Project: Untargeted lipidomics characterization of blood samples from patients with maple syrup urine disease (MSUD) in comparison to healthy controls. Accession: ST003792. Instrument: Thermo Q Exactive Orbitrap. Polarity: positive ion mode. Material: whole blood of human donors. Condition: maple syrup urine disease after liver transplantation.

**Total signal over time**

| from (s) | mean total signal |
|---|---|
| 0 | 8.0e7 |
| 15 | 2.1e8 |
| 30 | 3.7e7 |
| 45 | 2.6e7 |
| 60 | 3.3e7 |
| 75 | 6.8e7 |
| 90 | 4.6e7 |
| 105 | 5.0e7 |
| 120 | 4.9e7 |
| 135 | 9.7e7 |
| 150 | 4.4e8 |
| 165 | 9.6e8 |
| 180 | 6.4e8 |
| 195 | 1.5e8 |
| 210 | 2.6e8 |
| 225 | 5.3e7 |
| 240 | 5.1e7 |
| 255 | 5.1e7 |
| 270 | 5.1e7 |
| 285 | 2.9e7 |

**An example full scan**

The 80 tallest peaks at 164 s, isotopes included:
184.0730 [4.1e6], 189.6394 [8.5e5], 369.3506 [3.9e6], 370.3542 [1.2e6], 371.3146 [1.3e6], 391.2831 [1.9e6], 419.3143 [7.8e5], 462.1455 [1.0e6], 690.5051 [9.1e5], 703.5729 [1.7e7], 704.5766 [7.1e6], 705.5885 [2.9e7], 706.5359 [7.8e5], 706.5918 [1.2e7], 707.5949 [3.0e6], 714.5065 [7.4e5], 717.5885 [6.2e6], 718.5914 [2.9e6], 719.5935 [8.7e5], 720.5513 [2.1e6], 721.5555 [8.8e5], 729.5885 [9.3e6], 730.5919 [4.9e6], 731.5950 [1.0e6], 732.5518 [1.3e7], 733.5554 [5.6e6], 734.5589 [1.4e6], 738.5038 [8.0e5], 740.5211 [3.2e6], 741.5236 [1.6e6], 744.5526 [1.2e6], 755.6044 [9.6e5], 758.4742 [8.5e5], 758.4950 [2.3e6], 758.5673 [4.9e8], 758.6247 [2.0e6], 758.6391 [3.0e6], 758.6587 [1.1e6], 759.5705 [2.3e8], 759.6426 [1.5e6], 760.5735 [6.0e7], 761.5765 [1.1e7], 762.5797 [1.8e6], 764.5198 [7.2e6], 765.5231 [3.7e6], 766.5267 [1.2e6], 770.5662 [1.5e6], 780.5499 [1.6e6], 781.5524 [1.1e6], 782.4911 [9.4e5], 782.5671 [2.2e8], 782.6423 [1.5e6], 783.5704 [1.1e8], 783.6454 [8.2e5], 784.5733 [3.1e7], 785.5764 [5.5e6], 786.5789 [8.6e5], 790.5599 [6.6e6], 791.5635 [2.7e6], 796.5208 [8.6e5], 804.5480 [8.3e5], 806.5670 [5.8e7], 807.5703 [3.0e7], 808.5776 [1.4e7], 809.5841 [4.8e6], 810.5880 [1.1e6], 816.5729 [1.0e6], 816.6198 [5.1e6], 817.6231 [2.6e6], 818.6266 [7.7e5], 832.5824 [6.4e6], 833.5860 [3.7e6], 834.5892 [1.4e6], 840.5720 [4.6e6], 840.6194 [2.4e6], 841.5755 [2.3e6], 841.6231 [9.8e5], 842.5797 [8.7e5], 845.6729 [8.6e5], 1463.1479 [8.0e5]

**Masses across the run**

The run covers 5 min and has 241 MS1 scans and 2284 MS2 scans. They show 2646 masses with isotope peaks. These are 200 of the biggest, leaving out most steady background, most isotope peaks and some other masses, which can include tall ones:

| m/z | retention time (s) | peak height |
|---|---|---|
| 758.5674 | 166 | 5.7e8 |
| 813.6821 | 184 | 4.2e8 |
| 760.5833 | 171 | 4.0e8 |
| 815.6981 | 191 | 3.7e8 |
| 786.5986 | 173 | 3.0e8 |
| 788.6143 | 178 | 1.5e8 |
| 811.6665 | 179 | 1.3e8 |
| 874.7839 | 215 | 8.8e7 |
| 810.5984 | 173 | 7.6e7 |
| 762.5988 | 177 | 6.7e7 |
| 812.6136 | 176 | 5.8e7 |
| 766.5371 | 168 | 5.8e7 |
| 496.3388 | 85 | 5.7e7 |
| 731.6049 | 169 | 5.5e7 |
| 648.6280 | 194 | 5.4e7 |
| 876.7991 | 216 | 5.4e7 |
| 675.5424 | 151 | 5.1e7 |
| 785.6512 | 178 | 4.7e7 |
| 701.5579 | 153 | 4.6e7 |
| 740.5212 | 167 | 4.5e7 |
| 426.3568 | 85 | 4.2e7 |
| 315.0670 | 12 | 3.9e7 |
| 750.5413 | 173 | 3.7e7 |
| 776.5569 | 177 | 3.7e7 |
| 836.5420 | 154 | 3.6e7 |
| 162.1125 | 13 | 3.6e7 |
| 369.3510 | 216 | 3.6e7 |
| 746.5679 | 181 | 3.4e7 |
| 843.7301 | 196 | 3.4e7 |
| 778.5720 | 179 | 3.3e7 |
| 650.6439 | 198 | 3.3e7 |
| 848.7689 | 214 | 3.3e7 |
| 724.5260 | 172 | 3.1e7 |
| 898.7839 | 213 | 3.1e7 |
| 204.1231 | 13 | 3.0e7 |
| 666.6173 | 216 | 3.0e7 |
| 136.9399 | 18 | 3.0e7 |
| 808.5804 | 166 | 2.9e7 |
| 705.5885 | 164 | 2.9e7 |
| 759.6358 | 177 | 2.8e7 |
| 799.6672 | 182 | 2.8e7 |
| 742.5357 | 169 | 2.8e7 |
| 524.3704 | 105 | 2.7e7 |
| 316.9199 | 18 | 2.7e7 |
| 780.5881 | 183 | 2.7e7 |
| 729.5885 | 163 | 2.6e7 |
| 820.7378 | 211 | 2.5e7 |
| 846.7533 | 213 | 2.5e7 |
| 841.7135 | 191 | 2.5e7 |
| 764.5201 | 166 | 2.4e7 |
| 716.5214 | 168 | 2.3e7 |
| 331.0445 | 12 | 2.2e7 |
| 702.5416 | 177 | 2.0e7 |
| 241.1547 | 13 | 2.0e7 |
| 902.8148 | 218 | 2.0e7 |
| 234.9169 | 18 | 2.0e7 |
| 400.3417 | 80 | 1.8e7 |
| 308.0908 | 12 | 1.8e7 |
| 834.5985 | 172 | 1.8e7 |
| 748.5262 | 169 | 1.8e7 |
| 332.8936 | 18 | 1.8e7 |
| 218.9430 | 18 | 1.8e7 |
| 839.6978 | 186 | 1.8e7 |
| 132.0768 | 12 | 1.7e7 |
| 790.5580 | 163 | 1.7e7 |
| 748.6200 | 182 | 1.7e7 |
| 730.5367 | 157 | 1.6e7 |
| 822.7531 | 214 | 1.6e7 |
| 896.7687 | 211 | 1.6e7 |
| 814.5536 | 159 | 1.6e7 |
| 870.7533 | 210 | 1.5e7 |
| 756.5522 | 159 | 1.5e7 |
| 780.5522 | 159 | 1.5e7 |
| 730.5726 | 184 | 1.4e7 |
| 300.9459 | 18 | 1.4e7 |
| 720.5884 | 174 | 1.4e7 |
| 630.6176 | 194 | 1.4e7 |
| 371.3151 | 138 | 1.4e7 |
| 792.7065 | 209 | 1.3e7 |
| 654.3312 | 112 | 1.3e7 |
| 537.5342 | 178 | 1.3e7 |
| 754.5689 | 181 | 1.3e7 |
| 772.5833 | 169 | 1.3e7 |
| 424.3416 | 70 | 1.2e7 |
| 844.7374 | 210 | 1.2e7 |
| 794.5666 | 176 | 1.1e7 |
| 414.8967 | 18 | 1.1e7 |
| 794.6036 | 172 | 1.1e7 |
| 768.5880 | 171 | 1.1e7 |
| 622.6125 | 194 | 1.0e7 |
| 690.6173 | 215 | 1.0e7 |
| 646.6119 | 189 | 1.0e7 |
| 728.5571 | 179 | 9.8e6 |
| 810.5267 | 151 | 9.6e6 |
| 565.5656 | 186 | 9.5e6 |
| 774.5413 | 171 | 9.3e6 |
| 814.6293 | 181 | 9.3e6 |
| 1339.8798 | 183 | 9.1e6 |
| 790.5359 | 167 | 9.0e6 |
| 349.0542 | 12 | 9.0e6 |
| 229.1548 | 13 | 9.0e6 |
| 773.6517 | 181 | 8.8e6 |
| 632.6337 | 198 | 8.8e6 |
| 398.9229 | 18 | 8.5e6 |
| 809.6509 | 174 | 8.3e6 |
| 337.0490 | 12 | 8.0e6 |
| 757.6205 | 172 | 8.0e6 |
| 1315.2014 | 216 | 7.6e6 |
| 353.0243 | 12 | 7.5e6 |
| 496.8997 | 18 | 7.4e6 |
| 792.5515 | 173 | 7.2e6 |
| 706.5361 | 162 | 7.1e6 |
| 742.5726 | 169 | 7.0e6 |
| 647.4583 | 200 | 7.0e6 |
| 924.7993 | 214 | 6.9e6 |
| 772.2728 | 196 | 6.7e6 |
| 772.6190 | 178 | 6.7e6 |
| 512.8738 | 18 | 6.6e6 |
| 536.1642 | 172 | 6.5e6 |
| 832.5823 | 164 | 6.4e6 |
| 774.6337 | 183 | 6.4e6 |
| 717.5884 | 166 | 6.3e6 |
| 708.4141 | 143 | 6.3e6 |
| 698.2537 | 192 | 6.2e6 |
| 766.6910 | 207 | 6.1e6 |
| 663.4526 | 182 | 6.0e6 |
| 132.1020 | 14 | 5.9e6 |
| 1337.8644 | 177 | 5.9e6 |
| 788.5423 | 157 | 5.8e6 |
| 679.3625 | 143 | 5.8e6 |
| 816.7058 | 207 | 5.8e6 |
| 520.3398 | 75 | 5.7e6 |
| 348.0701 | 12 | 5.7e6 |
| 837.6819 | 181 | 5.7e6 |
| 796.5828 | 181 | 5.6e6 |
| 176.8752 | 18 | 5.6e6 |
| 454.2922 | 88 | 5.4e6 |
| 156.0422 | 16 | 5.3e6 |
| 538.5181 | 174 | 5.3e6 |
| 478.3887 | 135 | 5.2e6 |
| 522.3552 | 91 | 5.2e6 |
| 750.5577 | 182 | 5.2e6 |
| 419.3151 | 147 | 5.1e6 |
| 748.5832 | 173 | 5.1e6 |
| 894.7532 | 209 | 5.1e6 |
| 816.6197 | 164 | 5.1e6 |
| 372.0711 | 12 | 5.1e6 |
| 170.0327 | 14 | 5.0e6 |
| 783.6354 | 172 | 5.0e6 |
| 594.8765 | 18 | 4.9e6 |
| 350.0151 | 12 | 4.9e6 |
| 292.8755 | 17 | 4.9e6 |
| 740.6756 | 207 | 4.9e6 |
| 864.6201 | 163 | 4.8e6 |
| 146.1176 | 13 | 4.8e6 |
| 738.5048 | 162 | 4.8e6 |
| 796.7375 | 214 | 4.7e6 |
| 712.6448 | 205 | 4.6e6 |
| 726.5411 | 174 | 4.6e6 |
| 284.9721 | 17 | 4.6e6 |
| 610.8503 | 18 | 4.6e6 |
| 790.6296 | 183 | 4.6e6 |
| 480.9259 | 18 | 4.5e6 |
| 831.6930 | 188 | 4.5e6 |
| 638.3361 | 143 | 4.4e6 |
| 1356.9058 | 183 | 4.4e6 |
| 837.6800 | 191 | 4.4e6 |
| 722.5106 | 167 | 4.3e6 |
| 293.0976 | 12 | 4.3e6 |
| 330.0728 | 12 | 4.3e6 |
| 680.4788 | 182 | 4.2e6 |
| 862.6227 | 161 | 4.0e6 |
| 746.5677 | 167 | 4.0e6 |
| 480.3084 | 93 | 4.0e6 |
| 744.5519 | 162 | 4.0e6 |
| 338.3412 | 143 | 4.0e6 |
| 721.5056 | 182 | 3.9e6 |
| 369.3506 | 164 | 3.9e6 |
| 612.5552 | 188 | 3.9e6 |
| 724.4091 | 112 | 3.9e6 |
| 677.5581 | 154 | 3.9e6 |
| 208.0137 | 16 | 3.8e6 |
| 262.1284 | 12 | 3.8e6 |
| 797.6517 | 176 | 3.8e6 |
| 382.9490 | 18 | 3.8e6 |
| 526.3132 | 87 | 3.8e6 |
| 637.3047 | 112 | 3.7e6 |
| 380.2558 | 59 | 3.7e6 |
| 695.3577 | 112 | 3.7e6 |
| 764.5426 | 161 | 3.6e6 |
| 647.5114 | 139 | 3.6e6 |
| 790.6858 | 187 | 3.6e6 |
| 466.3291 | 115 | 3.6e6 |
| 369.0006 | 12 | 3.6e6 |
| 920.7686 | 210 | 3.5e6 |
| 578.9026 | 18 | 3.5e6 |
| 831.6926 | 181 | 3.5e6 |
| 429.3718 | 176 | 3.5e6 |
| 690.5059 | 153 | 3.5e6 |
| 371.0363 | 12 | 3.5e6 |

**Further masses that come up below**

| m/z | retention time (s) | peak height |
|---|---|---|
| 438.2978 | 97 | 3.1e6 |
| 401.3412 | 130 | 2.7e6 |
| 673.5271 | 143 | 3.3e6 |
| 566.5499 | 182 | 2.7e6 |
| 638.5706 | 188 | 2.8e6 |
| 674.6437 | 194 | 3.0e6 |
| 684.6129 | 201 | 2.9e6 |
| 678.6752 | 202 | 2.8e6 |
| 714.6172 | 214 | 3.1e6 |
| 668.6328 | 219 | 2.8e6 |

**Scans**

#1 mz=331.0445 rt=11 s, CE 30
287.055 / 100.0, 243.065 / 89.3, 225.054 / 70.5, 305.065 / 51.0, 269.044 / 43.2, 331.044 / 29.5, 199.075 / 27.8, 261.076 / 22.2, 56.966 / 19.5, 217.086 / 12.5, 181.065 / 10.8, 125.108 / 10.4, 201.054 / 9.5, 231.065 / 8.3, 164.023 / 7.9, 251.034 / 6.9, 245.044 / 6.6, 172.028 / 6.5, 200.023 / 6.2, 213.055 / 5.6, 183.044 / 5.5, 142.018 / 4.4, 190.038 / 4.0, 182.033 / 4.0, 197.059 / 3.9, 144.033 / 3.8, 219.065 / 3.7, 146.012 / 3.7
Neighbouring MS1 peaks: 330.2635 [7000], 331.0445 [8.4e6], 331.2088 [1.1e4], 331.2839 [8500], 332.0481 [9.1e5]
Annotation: Tentatively Inosine-5'-monophosphate, O=c1nc[nH]c2c1ncn2C1OC(COP(=O)(O)O)C(O)C1O (C10H13N4O8P, [M+H-H2O]+). This ion alone may not settle the call. Confidence 0.50.
Annotated peaks: 331.044 precursor; 287.055 C9H12N4O5P+ (loss of CO2); 269.044 C9H10N4O4P+ (loss of CH2O3); 245.044 C7H10N4O4P+ (loss of C3H2O3); 243.065 C8H12N4O3P+ (loss of C2O4); 231.065 C7H12N4O3P+ (loss of C3O4); 200.023 C6H7N3O3P+; 190.038 C5H9N3O3P+; 164.023 C3H7N3O3P+

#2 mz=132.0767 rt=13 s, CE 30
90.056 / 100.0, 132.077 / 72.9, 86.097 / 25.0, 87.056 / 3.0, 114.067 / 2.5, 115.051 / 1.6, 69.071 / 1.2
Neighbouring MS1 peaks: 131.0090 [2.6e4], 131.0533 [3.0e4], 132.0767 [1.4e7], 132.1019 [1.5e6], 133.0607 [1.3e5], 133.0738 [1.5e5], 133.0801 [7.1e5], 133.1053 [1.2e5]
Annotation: Likely Creatine, CN(CC(=O)O)C(=N)N (C4H9N3O2, [M+H]+). Confidence 0.89.
Possible structures for C4H9N3O2 [M+H]+ (probability): Creatine, CN(CC(=O)O)C(=N)N (89%); other (11%)
Annotated peaks: 132.077 precursor; 90.056 C3H8NO2+ (loss of CH2N2)

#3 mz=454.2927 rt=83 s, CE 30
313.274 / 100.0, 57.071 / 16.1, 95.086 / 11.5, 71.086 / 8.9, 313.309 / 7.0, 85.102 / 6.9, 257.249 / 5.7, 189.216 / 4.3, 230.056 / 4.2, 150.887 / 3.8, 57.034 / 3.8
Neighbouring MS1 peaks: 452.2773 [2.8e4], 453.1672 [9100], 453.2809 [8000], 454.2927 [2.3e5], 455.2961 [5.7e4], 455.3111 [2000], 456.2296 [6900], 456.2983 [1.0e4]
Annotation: LPE 16:0, C21H44NO7P, [M+H]+; lysophosphatidylethanolamine by its class-specific fragments.
Annotated peaks: 313.274 C19H37O3+; 257.249 C16H33O2+; 95.086 C7H11+; 85.102 C6H13+; 71.086 C5H11+; 57.071 C4H9+

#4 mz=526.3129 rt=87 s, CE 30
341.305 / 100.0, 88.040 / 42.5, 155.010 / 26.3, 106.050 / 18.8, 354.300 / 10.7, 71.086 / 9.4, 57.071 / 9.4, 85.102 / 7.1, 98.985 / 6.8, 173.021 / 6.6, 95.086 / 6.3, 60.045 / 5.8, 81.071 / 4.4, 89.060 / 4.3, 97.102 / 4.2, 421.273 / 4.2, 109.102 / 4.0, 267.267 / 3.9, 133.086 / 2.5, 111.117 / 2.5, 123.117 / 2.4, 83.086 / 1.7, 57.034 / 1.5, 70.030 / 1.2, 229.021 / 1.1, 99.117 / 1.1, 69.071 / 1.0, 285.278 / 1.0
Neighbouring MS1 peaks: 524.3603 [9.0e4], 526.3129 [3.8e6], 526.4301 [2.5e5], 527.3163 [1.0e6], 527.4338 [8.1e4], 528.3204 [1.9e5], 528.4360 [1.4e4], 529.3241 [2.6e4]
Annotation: C24H48NO9P, [M+H]+: LPS 18:0 or an isomer (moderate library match). Belongs to lysophosphatidylserine.
Annotated peaks: 421.273 C21H42O6P+; 341.305 C21H41O3+; 173.021 C3H10O6P+; 155.010 C3H8O5P+; 123.117 C9H15+; 111.117 C8H15+; 109.102 C8H13+; 106.050 C3H8NO3+; 98.985 H4O4P+; 97.102 C7H13+; 95.086 C7H11+

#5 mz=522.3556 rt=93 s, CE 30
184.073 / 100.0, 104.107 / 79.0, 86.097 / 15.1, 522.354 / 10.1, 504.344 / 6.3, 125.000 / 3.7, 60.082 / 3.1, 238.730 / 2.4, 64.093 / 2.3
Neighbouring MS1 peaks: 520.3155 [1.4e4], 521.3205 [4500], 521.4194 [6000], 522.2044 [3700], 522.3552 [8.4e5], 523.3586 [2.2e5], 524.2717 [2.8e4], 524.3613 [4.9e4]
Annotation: Fragments are those of a lysophosphatidylcholine. Mass fits LPC 18:1, C26H52NO7P, as [M+H]+.
Annotated peaks: 522.354 precursor; 184.073 C5H15NO4P+; 104.107 C5H14NO+; 86.097 C5H12N+

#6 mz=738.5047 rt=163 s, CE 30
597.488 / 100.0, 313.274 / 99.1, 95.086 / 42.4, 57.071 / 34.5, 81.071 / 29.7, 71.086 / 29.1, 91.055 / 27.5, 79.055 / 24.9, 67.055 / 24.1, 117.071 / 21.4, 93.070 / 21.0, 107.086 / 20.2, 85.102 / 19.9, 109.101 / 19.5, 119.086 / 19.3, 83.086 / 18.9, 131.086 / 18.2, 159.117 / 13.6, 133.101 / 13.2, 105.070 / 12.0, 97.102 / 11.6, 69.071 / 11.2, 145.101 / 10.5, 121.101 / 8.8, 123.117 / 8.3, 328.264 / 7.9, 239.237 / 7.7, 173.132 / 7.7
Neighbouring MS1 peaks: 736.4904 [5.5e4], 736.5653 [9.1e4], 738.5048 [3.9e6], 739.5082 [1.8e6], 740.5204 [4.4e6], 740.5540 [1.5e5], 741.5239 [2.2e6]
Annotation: Lipid: PE 36:5 (C41H72NO8P, [M+H]+).
Annotated peaks: 328.264 C22H34NO+; 313.274 C19H37O3+; 239.237 C16H31O+; 159.117 C12H15+; 145.101 C11H13+; 133.101 C10H13+; 131.086 C10H11+; 123.117 C9H15+; 121.101 C9H13+; 119.086 C9H11+; 117.071 C9H9+; 109.101 C8H13+; 107.086 C8H11+; 105.070 C8H9+; 97.102 C7H13+; 95.086 C7H11+; 93.070 C7H9+; 91.055 C7H7+; 85.102 C6H13+; 83.086 C6H11+; 81.071 C6H9+; 79.055 C6H7+; 71.086 C5H11+; 69.071 C5H9+; 67.055 C5H7+; 57.071 C4H9+

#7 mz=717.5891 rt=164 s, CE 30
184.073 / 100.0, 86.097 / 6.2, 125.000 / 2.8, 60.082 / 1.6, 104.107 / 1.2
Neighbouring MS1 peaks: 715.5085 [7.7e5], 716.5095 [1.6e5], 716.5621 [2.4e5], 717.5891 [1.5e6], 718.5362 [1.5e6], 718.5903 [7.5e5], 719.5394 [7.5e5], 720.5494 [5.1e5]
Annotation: [M+H]+ of SM 35:1;O2, C40H81N2O6P (rule-based lipid annotation).
Annotated peaks: 184.073 C5H15NO4P+; 86.097 C5H12N+

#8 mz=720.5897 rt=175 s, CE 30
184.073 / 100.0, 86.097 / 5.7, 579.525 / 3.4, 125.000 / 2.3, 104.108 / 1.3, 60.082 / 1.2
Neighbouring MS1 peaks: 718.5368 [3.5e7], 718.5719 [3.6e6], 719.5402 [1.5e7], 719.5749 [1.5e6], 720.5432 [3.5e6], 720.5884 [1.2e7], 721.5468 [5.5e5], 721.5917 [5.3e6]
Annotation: [M+H]+ of PC O-32:0, C40H82NO7P (rule-based lipid annotation).
Annotated peaks: 184.073 C5H15NO4P+; 86.097 C5H12N+

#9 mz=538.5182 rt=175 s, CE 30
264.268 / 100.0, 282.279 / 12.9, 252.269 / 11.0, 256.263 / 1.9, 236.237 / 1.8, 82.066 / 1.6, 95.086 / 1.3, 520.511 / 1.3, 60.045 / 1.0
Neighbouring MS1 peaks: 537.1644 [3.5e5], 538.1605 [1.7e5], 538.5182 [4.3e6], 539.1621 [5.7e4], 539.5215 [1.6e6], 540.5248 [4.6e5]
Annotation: Cer 18:1;O2/16:0, C34H67NO3, [M+H]+; ceramide by its class-specific fragments.
Annotated peaks: 252.269 C17H34N+

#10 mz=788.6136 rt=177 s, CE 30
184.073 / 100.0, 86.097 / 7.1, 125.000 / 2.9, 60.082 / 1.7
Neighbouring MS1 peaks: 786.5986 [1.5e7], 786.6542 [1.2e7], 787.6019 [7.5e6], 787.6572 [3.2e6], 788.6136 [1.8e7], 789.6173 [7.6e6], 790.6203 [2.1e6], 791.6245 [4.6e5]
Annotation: Lipid PC 36:1 (C44H86NO8P, [M+H]+); chains and positions are not fixed. Confidence 0.96.
Annotated peaks: 184.073 C5H15NO4P+; 86.097 C5H12N+

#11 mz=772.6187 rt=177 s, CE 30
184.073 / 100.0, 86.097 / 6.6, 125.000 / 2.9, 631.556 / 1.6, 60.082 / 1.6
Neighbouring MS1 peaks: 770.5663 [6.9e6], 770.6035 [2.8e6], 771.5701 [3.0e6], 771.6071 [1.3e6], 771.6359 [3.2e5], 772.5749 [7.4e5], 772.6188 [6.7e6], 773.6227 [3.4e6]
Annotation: [M+H]+ of PC O-36:2, C44H86NO7P (rule-based lipid annotation).
Annotated peaks: 184.073 C5H15NO4P+; 86.097 C5H12N+

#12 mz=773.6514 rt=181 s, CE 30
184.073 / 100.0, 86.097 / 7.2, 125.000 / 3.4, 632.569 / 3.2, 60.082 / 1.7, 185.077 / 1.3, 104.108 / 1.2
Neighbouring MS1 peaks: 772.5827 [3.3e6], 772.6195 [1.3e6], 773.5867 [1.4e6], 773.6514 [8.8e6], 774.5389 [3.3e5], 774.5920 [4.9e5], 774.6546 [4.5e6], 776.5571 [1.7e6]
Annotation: Lipid: SM 39:1;O2 (C44H89N2O6P, [M+H]+). Only the total of carbons and double bonds is known.
Annotated peaks: 184.073 C5H15NO4P+; 86.097 C5H12N+

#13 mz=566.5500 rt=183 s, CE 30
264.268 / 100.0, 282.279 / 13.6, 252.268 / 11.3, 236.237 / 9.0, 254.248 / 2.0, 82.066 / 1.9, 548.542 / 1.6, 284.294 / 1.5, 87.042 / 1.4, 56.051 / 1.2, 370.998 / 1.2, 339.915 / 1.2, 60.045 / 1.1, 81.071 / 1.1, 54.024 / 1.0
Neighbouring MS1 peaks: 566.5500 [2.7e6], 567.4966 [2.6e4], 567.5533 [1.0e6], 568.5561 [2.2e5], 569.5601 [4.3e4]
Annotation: Fragments are those of a ceramide. Mass fits Cer 18:1;O2/18:0, C36H71NO3, as [M+H]+.
Annotated peaks: 282.279 C18H36NO+; 264.268 C18H34N+; 252.268 C17H34N+; 236.237 C16H30N+

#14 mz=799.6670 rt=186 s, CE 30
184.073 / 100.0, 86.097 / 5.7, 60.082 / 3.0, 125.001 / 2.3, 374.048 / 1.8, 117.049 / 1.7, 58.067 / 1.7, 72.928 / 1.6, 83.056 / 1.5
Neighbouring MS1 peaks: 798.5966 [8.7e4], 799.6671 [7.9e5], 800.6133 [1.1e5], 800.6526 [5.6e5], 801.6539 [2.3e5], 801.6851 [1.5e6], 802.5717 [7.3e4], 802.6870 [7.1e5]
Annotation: sphingomyelin; SM 41:2;O2; C46H91N2O6P; [M+H]+.
Annotated peaks: 184.073 C5H15NO4P+; 86.097 C5H12N+

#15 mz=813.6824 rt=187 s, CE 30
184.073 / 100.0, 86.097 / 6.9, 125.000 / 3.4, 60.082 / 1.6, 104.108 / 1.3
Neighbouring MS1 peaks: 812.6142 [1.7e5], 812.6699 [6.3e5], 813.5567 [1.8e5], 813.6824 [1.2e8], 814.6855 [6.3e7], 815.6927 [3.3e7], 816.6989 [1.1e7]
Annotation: Fragments are those of a sphingomyelin. Mass fits SM 42:2;O2, C47H93N2O6P, as [M+H]+.
Annotated peaks: 184.073 C5H15NO4P+; 86.097 C5H12N+

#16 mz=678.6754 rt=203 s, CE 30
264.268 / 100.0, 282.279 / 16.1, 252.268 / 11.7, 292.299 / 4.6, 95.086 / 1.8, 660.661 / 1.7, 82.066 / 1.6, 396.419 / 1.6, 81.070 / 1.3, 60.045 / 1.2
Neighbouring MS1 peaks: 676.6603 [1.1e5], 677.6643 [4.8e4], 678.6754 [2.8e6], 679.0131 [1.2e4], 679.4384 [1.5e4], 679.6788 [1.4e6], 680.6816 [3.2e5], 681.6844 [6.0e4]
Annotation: Cer 18:1;O2/26:0, C44H87NO3, [M+H]+; ceramide by its class-specific fragments.

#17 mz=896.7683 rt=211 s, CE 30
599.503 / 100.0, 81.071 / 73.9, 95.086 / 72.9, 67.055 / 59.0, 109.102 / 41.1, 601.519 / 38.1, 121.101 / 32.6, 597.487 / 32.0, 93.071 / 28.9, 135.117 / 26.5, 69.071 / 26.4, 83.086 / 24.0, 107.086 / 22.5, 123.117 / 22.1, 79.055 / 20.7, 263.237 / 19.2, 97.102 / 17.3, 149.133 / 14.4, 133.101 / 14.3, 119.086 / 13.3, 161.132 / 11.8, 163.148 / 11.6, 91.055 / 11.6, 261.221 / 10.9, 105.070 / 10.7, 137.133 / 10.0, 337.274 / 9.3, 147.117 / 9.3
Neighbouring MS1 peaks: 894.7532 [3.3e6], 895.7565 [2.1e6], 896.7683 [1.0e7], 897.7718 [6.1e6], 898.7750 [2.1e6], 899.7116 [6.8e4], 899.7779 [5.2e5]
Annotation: Lipid: TG 54:6 (C57H98O6, [M+NH4]+).
Annotated peaks: 601.519 C39H69O4+; 599.503 C39H67O4+; 337.274 C21H37O3+; 263.237 C18H31O+; 261.221 C18H29O+; 163.148 C12H19+; 161.132 C12H17+; 149.133 C11H17+; 147.117 C11H15+; 137.133 C10H17+; 135.117 C10H15+; 133.101 C10H13+; 123.117 C9H15+; 121.101 C9H13+; 119.086 C9H11+; 109.102 C8H13+; 107.086 C8H11+; 105.070 C8H9+; 97.102 C7H13+; 95.086 C7H11+; 93.071 C7H9+; 91.055 C7H7+; 83.086 C6H11+; 81.071 C6H9+; 79.055 C6H7+; 69.071 C5H9+; 67.055 C5H7+

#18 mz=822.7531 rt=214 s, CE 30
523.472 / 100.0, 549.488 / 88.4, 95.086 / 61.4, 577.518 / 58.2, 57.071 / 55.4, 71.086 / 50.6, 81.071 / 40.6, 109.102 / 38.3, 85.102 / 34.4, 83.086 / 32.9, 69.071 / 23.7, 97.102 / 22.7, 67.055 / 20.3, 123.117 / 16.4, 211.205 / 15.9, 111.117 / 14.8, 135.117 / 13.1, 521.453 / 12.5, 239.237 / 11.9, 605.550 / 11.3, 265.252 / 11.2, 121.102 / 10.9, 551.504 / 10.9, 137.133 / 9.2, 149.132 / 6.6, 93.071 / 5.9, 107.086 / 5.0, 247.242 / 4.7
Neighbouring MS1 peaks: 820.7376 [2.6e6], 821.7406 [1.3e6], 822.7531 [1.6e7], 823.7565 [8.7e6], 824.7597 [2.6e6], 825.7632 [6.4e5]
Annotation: triacylglycerol; TG 48:1; C51H96O6; [M+NH4]+. Sum composition; the individual chains are not resolved.
Annotated peaks: 551.504 C35H67O4+; 549.488 C35H65O4+; 523.472 C33H63O4+; 247.242 C18H31+; 239.237 C16H31O+; 149.132 C11H17+; 137.133 C10H17+; 135.117 C10H15+; 123.117 C9H15+; 121.102 C9H13+; 111.117 C8H15+; 109.102 C8H13+; 107.086 C8H11+; 97.102 C7H13+; 95.086 C7H11+; 93.071 C7H9+; 85.102 C6H13+; 83.086 C6H11+; 81.071 C6H9+; 71.086 C5H11+; 69.071 C5H9+; 67.055 C5H7+; 57.071 C4H9+

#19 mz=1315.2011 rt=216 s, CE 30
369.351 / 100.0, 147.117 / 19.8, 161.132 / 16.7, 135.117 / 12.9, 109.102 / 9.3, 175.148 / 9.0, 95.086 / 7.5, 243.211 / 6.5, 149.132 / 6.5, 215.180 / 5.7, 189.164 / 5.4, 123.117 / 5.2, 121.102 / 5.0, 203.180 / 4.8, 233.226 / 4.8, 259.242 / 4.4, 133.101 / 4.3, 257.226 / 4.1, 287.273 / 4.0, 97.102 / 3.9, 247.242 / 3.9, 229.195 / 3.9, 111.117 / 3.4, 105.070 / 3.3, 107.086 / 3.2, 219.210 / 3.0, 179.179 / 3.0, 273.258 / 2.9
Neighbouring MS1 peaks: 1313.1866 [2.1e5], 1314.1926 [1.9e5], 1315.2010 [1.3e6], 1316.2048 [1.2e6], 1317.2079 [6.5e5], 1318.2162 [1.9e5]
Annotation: Lipid CE 18:2 (C45H76O2, [2M+NH4]+); chains and positions are not fixed. This ion alone may not settle the call. Confidence 0.91.
Annotated peaks: 369.351 C27H45+; 259.242 C19H31+; 257.226 C19H29+; 243.211 C18H27+; 233.226 C17H29+; 215.180 C16H23+; 203.180 C15H23+; 189.164 C14H21+; 175.148 C13H19+; 161.132 C12H17+; 149.132 C11H17+; 147.117 C11H15+; 135.117 C10H15+; 133.101 C10H13+; 123.117 C9H15+; 121.102 C9H13+; 109.102 C8H13+; 95.086 C7H11+

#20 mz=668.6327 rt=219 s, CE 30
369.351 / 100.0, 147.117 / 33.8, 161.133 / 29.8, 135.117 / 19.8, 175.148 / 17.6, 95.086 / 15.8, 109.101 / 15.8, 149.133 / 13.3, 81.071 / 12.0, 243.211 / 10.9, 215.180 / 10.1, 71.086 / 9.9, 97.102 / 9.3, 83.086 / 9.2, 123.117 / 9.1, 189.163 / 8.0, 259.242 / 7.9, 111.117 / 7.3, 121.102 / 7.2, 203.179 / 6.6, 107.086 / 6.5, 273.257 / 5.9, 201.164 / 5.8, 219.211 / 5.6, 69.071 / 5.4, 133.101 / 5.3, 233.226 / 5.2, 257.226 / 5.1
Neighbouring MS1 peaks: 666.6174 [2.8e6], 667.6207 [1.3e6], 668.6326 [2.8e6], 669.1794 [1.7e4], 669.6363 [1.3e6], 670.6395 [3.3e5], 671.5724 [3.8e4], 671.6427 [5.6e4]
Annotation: Fragments are those of a cholesteryl ester. Mass fits CE 18:1, C45H78O2, as [M+NH4]+.
Annotated peaks: 369.351 C27H45+; 243.211 C18H27+; 233.226 C17H29+; 219.211 C16H27+; 215.180 C16H23+; 203.179 C15H23+; 201.164 C15H21+; 175.148 C13H19+; 161.133 C12H17+; 149.133 C11H17+; 147.117 C11H15+; 135.117 C10H15+; 133.101 C10H13+; 123.117 C9H15+; 121.102 C9H13+; 111.117 C8H15+; 109.101 C8H13+; 107.086 C8H11+; 97.102 C7H13+; 95.086 C7H11+; 83.086 C6H11+; 81.071 C6H9+; 71.086 C5H11+; 69.071 C5H9+

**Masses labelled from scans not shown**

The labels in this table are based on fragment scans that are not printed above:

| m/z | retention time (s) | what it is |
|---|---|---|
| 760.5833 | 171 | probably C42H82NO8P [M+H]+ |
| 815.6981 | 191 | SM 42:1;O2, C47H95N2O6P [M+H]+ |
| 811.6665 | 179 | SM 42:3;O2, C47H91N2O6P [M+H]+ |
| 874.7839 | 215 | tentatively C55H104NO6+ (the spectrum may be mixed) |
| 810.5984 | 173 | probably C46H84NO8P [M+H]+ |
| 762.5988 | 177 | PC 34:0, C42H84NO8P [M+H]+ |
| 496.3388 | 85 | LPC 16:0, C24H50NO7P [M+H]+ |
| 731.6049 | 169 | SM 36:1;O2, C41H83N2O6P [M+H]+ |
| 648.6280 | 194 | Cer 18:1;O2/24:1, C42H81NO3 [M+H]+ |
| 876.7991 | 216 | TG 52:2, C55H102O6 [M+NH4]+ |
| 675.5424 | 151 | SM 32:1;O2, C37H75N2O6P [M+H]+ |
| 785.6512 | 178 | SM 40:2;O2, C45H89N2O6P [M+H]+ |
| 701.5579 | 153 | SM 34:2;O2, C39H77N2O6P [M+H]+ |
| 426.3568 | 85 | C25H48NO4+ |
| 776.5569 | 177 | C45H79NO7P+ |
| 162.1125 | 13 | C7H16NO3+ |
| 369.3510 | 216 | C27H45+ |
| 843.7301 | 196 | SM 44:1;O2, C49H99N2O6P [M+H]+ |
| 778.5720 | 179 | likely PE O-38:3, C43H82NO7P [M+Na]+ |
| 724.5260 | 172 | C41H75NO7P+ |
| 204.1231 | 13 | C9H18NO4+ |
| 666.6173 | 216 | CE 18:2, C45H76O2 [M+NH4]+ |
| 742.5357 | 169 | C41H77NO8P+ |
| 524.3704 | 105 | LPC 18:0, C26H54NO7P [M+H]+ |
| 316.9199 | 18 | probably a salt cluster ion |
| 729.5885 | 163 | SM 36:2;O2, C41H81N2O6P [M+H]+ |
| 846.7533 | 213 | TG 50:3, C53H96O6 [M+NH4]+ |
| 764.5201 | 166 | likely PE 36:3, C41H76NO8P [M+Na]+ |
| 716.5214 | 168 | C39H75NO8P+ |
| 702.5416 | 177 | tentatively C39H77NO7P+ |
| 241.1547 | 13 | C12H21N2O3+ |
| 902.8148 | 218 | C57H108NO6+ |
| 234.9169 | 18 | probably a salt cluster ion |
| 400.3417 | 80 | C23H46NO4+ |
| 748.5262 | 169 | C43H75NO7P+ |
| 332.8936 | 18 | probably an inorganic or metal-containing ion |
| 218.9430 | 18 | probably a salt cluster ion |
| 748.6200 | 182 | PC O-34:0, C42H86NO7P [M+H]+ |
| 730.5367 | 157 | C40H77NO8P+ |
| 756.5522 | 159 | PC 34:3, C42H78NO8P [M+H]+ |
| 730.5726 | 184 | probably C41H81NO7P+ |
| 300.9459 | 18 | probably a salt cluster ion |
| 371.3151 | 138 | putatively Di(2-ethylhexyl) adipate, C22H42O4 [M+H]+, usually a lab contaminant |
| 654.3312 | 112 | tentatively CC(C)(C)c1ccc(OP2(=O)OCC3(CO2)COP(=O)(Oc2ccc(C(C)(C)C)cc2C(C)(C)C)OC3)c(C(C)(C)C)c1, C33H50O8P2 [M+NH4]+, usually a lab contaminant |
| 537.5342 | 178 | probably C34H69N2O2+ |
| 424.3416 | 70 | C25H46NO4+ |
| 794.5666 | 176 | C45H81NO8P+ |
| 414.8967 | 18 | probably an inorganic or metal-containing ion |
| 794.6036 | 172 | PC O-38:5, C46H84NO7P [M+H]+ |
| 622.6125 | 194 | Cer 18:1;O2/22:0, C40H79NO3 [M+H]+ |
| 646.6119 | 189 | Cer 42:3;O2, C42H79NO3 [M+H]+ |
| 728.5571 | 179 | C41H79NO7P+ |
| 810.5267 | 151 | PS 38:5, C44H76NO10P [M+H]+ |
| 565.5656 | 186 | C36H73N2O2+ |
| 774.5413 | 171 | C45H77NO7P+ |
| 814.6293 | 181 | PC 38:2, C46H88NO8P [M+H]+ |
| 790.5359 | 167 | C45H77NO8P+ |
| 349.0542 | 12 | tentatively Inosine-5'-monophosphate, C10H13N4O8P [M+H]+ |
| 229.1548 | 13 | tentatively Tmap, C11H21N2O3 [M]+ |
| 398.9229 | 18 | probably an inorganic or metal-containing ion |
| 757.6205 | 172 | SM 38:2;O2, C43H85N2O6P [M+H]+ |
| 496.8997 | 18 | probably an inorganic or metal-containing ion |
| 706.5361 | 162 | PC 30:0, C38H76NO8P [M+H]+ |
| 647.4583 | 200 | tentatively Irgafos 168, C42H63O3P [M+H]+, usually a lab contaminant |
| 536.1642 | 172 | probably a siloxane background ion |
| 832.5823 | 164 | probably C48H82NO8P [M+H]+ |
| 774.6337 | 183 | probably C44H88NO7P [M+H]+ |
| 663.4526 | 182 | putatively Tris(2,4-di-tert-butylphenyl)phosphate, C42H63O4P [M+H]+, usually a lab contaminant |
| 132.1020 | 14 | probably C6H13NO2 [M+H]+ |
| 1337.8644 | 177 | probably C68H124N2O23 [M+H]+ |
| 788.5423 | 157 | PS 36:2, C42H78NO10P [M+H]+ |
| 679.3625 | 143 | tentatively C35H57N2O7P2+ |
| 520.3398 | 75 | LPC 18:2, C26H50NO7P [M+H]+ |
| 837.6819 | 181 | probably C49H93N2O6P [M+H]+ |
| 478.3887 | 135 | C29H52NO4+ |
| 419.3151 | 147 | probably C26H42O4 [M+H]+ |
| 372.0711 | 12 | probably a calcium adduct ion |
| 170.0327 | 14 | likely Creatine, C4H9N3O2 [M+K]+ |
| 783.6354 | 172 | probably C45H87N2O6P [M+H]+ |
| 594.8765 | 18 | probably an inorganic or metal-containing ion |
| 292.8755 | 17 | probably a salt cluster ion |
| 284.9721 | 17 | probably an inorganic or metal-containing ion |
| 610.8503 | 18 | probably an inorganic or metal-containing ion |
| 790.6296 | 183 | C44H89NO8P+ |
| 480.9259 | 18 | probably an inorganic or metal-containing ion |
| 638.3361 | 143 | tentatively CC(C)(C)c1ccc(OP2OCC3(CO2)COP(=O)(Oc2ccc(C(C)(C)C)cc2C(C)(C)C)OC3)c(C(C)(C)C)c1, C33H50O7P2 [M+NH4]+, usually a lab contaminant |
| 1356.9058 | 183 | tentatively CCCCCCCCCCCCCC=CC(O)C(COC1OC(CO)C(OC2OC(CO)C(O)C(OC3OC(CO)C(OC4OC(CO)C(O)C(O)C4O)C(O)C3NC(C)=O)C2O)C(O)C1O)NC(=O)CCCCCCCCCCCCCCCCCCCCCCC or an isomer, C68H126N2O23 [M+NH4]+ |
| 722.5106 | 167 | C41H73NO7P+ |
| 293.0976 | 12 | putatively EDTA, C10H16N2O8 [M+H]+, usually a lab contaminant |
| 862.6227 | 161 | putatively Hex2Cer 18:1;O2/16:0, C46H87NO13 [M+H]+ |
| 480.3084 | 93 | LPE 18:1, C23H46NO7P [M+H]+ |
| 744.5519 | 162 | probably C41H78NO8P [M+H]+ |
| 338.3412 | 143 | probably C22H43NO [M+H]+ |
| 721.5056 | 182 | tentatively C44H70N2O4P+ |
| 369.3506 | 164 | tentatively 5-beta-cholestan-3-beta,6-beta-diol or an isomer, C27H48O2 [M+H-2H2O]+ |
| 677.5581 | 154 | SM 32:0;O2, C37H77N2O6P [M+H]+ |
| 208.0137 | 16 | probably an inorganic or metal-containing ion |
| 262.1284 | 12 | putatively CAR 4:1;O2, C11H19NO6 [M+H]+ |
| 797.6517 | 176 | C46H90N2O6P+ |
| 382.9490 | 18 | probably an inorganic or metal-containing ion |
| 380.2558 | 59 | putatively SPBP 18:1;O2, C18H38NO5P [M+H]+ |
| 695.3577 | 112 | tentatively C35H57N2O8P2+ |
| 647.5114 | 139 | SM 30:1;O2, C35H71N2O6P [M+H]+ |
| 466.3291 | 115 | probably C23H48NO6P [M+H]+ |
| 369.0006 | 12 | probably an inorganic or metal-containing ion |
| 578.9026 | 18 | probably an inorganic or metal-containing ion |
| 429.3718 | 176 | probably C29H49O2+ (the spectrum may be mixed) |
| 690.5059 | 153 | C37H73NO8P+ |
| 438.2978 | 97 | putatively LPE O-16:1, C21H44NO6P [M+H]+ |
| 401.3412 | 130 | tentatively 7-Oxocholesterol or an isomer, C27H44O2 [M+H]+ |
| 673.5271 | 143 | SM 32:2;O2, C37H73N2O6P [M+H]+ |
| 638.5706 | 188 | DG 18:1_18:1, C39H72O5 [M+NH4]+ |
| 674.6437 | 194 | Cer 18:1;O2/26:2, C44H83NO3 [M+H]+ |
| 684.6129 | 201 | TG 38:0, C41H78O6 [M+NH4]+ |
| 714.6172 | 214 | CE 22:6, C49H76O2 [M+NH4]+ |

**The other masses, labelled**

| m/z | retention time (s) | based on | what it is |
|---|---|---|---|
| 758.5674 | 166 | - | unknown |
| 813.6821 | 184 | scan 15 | SM 42:2;O2, C47H93N2O6P [M+H]+ |
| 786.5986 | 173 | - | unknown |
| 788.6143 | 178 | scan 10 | PC 36:1, C44H86NO8P [M+H]+ |
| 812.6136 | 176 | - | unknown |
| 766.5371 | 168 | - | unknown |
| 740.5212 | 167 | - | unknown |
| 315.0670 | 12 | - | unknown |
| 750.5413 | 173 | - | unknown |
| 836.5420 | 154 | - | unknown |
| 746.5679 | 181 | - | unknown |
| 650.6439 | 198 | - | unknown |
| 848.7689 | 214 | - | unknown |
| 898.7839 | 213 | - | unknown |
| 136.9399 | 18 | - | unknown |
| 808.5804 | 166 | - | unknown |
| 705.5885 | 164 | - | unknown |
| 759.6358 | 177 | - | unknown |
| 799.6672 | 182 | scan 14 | SM 41:2;O2, C46H91N2O6P [M+H]+ |
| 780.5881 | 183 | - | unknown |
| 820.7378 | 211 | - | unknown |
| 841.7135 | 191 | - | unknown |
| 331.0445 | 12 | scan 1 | tentatively Inosine-5'-monophosphate, C10H13N4O8P [M+H-H2O]+ |
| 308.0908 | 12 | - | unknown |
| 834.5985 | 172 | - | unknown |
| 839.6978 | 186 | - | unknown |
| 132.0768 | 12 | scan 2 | likely Creatine, C4H9N3O2 [M+H]+ |
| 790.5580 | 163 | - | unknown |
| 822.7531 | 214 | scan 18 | TG 48:1, C51H96O6 [M+NH4]+ |
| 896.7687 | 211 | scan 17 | TG 54:6, C57H98O6 [M+NH4]+ |
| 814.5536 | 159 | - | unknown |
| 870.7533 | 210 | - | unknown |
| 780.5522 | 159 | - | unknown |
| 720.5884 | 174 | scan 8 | PC O-32:0, C40H82NO7P [M+H]+ |
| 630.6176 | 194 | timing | probably [M+H-H2O]+ of the molecule that gives 648.6280 (Cer 18:1;O2/24:1) |
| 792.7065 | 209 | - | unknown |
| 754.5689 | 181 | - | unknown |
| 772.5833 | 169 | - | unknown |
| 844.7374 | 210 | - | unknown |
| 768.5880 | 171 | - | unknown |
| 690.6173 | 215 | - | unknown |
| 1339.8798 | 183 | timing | probably [M+H]+ of the molecule that gives 1356.9058 (C68H126N2O23) |
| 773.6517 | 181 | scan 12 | SM 39:1;O2, C44H89N2O6P [M+H]+ |
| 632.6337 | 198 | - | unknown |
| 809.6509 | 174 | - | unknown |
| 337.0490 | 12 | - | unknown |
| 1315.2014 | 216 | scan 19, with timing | probably [2M+NH4]+ of the molecule that gives 666.6173 (CE 18:2) |
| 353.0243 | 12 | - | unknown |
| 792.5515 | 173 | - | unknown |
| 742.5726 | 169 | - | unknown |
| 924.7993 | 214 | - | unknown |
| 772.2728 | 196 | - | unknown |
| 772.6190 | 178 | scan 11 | PC O-36:2, C44H86NO7P [M+H]+ |
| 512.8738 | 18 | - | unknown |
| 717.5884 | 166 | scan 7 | SM 35:1;O2, C40H81N2O6P [M+H]+ |
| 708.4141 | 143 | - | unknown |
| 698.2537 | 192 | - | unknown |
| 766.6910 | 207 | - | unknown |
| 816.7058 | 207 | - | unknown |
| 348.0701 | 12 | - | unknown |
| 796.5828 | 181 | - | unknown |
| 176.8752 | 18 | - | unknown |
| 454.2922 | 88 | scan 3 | LPE 16:0, C21H44NO7P [M+H]+ |
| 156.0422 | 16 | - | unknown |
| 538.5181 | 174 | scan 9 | Cer 18:1;O2/16:0, C34H67NO3 [M+H]+ |
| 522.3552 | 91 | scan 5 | LPC 18:1, C26H52NO7P [M+H]+ |
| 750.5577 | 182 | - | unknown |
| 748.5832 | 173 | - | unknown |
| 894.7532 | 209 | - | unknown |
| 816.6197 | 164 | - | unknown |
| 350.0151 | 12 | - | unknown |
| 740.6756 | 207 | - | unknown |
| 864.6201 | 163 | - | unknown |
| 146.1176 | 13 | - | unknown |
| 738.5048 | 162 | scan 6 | PE 36:5, C41H72NO8P [M+H]+ |
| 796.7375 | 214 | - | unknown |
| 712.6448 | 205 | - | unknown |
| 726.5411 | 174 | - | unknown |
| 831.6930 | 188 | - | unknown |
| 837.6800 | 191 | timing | probably [M+Na]+ of the molecule that gives 815.6981 (SM 42:1;O2) |
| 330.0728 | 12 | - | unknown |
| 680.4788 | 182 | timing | probably [M+NH4]+ of the molecule that gives 663.4526 (putatively Tris(2,4-di-tert-butylphenyl)phosphate), usually a lab contaminant |
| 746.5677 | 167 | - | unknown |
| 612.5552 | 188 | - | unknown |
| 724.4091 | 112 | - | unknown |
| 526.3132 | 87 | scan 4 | tentatively LPS 18:0 or an isomer, C24H48NO9P [M+H]+ |
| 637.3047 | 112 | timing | probably [M+H]+ of the molecule that gives 654.3312 (C33H50O8P2), usually a lab contaminant |
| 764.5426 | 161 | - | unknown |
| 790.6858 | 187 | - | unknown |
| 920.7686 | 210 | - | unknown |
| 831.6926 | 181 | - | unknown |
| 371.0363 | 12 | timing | probably [M+Na]+ of the molecule that gives 349.0542 (tentatively Inosine-5'-monophosphate) |
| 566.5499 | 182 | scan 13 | Cer 18:1;O2/18:0, C36H71NO3 [M+H]+ |
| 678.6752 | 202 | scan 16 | Cer 18:1;O2/26:0, C44H87NO3 [M+H]+ |
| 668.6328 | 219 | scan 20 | CE 18:1, C45H78O2 [M+NH4]+ |

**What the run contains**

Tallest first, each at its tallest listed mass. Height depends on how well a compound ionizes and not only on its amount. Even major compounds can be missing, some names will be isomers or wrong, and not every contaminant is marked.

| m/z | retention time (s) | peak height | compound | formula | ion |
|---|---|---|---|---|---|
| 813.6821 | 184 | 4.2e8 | SM 42:2;O2 | C47H93N2O6P | [M+H]+ |
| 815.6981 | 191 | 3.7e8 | SM 42:1;O2 | C47H95N2O6P | [M+H]+ |
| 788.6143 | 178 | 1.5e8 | PC 36:1 | C44H86NO8P | [M+H]+ |
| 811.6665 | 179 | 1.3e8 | SM 42:3;O2 | C47H91N2O6P | [M+H]+ |
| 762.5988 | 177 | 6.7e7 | PC 34:0 | C42H84NO8P | [M+H]+ |
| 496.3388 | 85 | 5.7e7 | LPC 16:0 | C24H50NO7P | [M+H]+ |
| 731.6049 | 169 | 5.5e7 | SM 36:1;O2 | C41H83N2O6P | [M+H]+ |
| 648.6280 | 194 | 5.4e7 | Cer 18:1;O2/24:1 | C42H81NO3 | [M+H]+ |
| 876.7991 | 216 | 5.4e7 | TG 52:2 | C55H102O6 | [M+NH4]+ |
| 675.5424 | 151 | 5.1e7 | SM 32:1;O2 | C37H75N2O6P | [M+H]+ |
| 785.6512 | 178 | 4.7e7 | SM 40:2;O2 | C45H89N2O6P | [M+H]+ |
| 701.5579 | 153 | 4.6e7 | SM 34:2;O2 | C39H77N2O6P | [M+H]+ |
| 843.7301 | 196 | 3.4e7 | SM 44:1;O2 | C49H99N2O6P | [M+H]+ |
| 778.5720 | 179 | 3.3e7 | likely PE O-38:3 | C43H82NO7P | [M+Na]+ |
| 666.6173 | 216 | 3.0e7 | CE 18:2 | C45H76O2 | [M+NH4]+ |
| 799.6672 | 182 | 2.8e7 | SM 41:2;O2 | C46H91N2O6P | [M+H]+ |
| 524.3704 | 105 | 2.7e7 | LPC 18:0 | C26H54NO7P | [M+H]+ |
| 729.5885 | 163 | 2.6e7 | SM 36:2;O2 | C41H81N2O6P | [M+H]+ |
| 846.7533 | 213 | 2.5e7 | TG 50:3 | C53H96O6 | [M+NH4]+ |
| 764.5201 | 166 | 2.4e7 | likely PE 36:3 | C41H76NO8P | [M+Na]+ |
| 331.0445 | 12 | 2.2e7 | tentatively Inosine-5'-monophosphate | C10H13N4O8P | [M+H-H2O]+ |
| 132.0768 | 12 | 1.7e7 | likely Creatine | C4H9N3O2 | [M+H]+ |
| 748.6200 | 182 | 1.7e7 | PC O-34:0 | C42H86NO7P | [M+H]+ |
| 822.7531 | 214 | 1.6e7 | TG 48:1 | C51H96O6 | [M+NH4]+ |
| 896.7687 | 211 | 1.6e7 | TG 54:6 | C57H98O6 | [M+NH4]+ |
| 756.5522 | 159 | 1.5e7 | PC 34:3 | C42H78NO8P | [M+H]+ |
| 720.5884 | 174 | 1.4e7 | PC O-32:0 | C40H82NO7P | [M+H]+ |
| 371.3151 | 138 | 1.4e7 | putatively Di(2-ethylhexyl) adipate, usually a lab contaminant | C22H42O4 | [M+H]+ |
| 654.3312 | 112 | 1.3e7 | tentatively CC(C)(C)c1ccc(OP2(=O)OCC3(CO2)COP(=O)(Oc2ccc(C(C)(C)C)cc2C(C)(C)C)OC3)c(C(C)(C)C)c1, usually a lab contaminant | C33H50O8P2 | [M+NH4]+ |
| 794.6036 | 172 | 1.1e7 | PC O-38:5 | C46H84NO7P | [M+H]+ |
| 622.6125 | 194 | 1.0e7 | Cer 18:1;O2/22:0 | C40H79NO3 | [M+H]+ |
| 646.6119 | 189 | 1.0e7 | Cer 42:3;O2 | C42H79NO3 | [M+H]+ |
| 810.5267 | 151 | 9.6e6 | PS 38:5 | C44H76NO10P | [M+H]+ |
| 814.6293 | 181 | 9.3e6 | PC 38:2 | C46H88NO8P | [M+H]+ |
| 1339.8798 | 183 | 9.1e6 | tentatively CCCCCCCCCCCCCC=CC(O)C(COC1OC(CO)C(OC2OC(CO)C(O)C(OC3OC(CO)C(OC4OC(CO)C(O)C(O)C4O)C(O)C3NC(C)=O)C2O)C(O)C1O)NC(=O)CCCCCCCCCCCCCCCCCCCCCCC or an isomer | C68H126N2O23 | probably [M+H]+ |
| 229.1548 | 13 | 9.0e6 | tentatively Tmap | C11H21N2O3 | [M]+ |
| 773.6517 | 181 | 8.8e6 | SM 39:1;O2 | C44H89N2O6P | [M+H]+ |
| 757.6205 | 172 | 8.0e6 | SM 38:2;O2 | C43H85N2O6P | [M+H]+ |
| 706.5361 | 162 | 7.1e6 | PC 30:0 | C38H76NO8P | [M+H]+ |
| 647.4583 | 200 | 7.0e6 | tentatively Irgafos 168, usually a lab contaminant | C42H63O3P | [M+H]+ |
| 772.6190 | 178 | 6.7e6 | PC O-36:2 | C44H86NO7P | [M+H]+ |
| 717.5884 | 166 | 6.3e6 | SM 35:1;O2 | C40H81N2O6P | [M+H]+ |
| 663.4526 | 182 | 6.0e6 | putatively Tris(2,4-di-tert-butylphenyl)phosphate, usually a lab contaminant | C42H63O4P | [M+H]+ |
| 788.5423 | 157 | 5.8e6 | PS 36:2 | C42H78NO10P | [M+H]+ |
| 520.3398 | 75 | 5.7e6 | LPC 18:2 | C26H50NO7P | [M+H]+ |
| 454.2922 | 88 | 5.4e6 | LPE 16:0 | C21H44NO7P | [M+H]+ |
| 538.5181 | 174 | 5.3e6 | Cer 18:1;O2/16:0 | C34H67NO3 | [M+H]+ |
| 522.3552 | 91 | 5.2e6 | LPC 18:1 | C26H52NO7P | [M+H]+ |
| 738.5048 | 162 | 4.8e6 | PE 36:5 | C41H72NO8P | [M+H]+ |
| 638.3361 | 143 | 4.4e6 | tentatively CC(C)(C)c1ccc(OP2OCC3(CO2)COP(=O)(Oc2ccc(C(C)(C)C)cc2C(C)(C)C)OC3)c(C(C)(C)C)c1, usually a lab contaminant | C33H50O7P2 | [M+NH4]+ |
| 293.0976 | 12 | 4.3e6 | putatively EDTA, usually a lab contaminant | C10H16N2O8 | [M+H]+ |
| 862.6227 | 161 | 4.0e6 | putatively Hex2Cer 18:1;O2/16:0 | C46H87NO13 | [M+H]+ |
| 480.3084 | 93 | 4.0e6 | LPE 18:1 | C23H46NO7P | [M+H]+ |
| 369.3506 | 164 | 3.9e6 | tentatively 5-beta-cholestan-3-beta,6-beta-diol or an isomer | C27H48O2 | [M+H-2H2O]+ |
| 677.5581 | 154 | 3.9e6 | SM 32:0;O2 | C37H77N2O6P | [M+H]+ |
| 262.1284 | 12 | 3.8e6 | putatively CAR 4:1;O2 | C11H19NO6 | [M+H]+ |
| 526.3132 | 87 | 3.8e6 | tentatively LPS 18:0 or an isomer | C24H48NO9P | [M+H]+ |
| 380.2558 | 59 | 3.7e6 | putatively SPBP 18:1;O2 | C18H38NO5P | [M+H]+ |
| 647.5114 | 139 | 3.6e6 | SM 30:1;O2 | C35H71N2O6P | [M+H]+ |
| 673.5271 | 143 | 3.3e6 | SM 32:2;O2 | C37H73N2O6P | [M+H]+ |
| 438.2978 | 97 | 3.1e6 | putatively LPE O-16:1 | C21H44NO6P | [M+H]+ |
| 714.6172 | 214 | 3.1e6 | CE 22:6 | C49H76O2 | [M+NH4]+ |
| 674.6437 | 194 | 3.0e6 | Cer 18:1;O2/26:2 | C44H83NO3 | [M+H]+ |
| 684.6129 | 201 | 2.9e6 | TG 38:0 | C41H78O6 | [M+NH4]+ |
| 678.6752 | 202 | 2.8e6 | Cer 18:1;O2/26:0 | C44H87NO3 | [M+H]+ |
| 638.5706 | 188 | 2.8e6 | DG 18:1_18:1 | C39H72O5 | [M+NH4]+ |
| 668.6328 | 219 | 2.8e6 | CE 18:1 | C45H78O2 | [M+NH4]+ |
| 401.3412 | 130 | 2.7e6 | tentatively 7-Oxocholesterol or an isomer | C27H44O2 | [M+H]+ |
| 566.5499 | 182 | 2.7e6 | Cer 18:1;O2/18:0 | C36H71NO3 | [M+H]+ |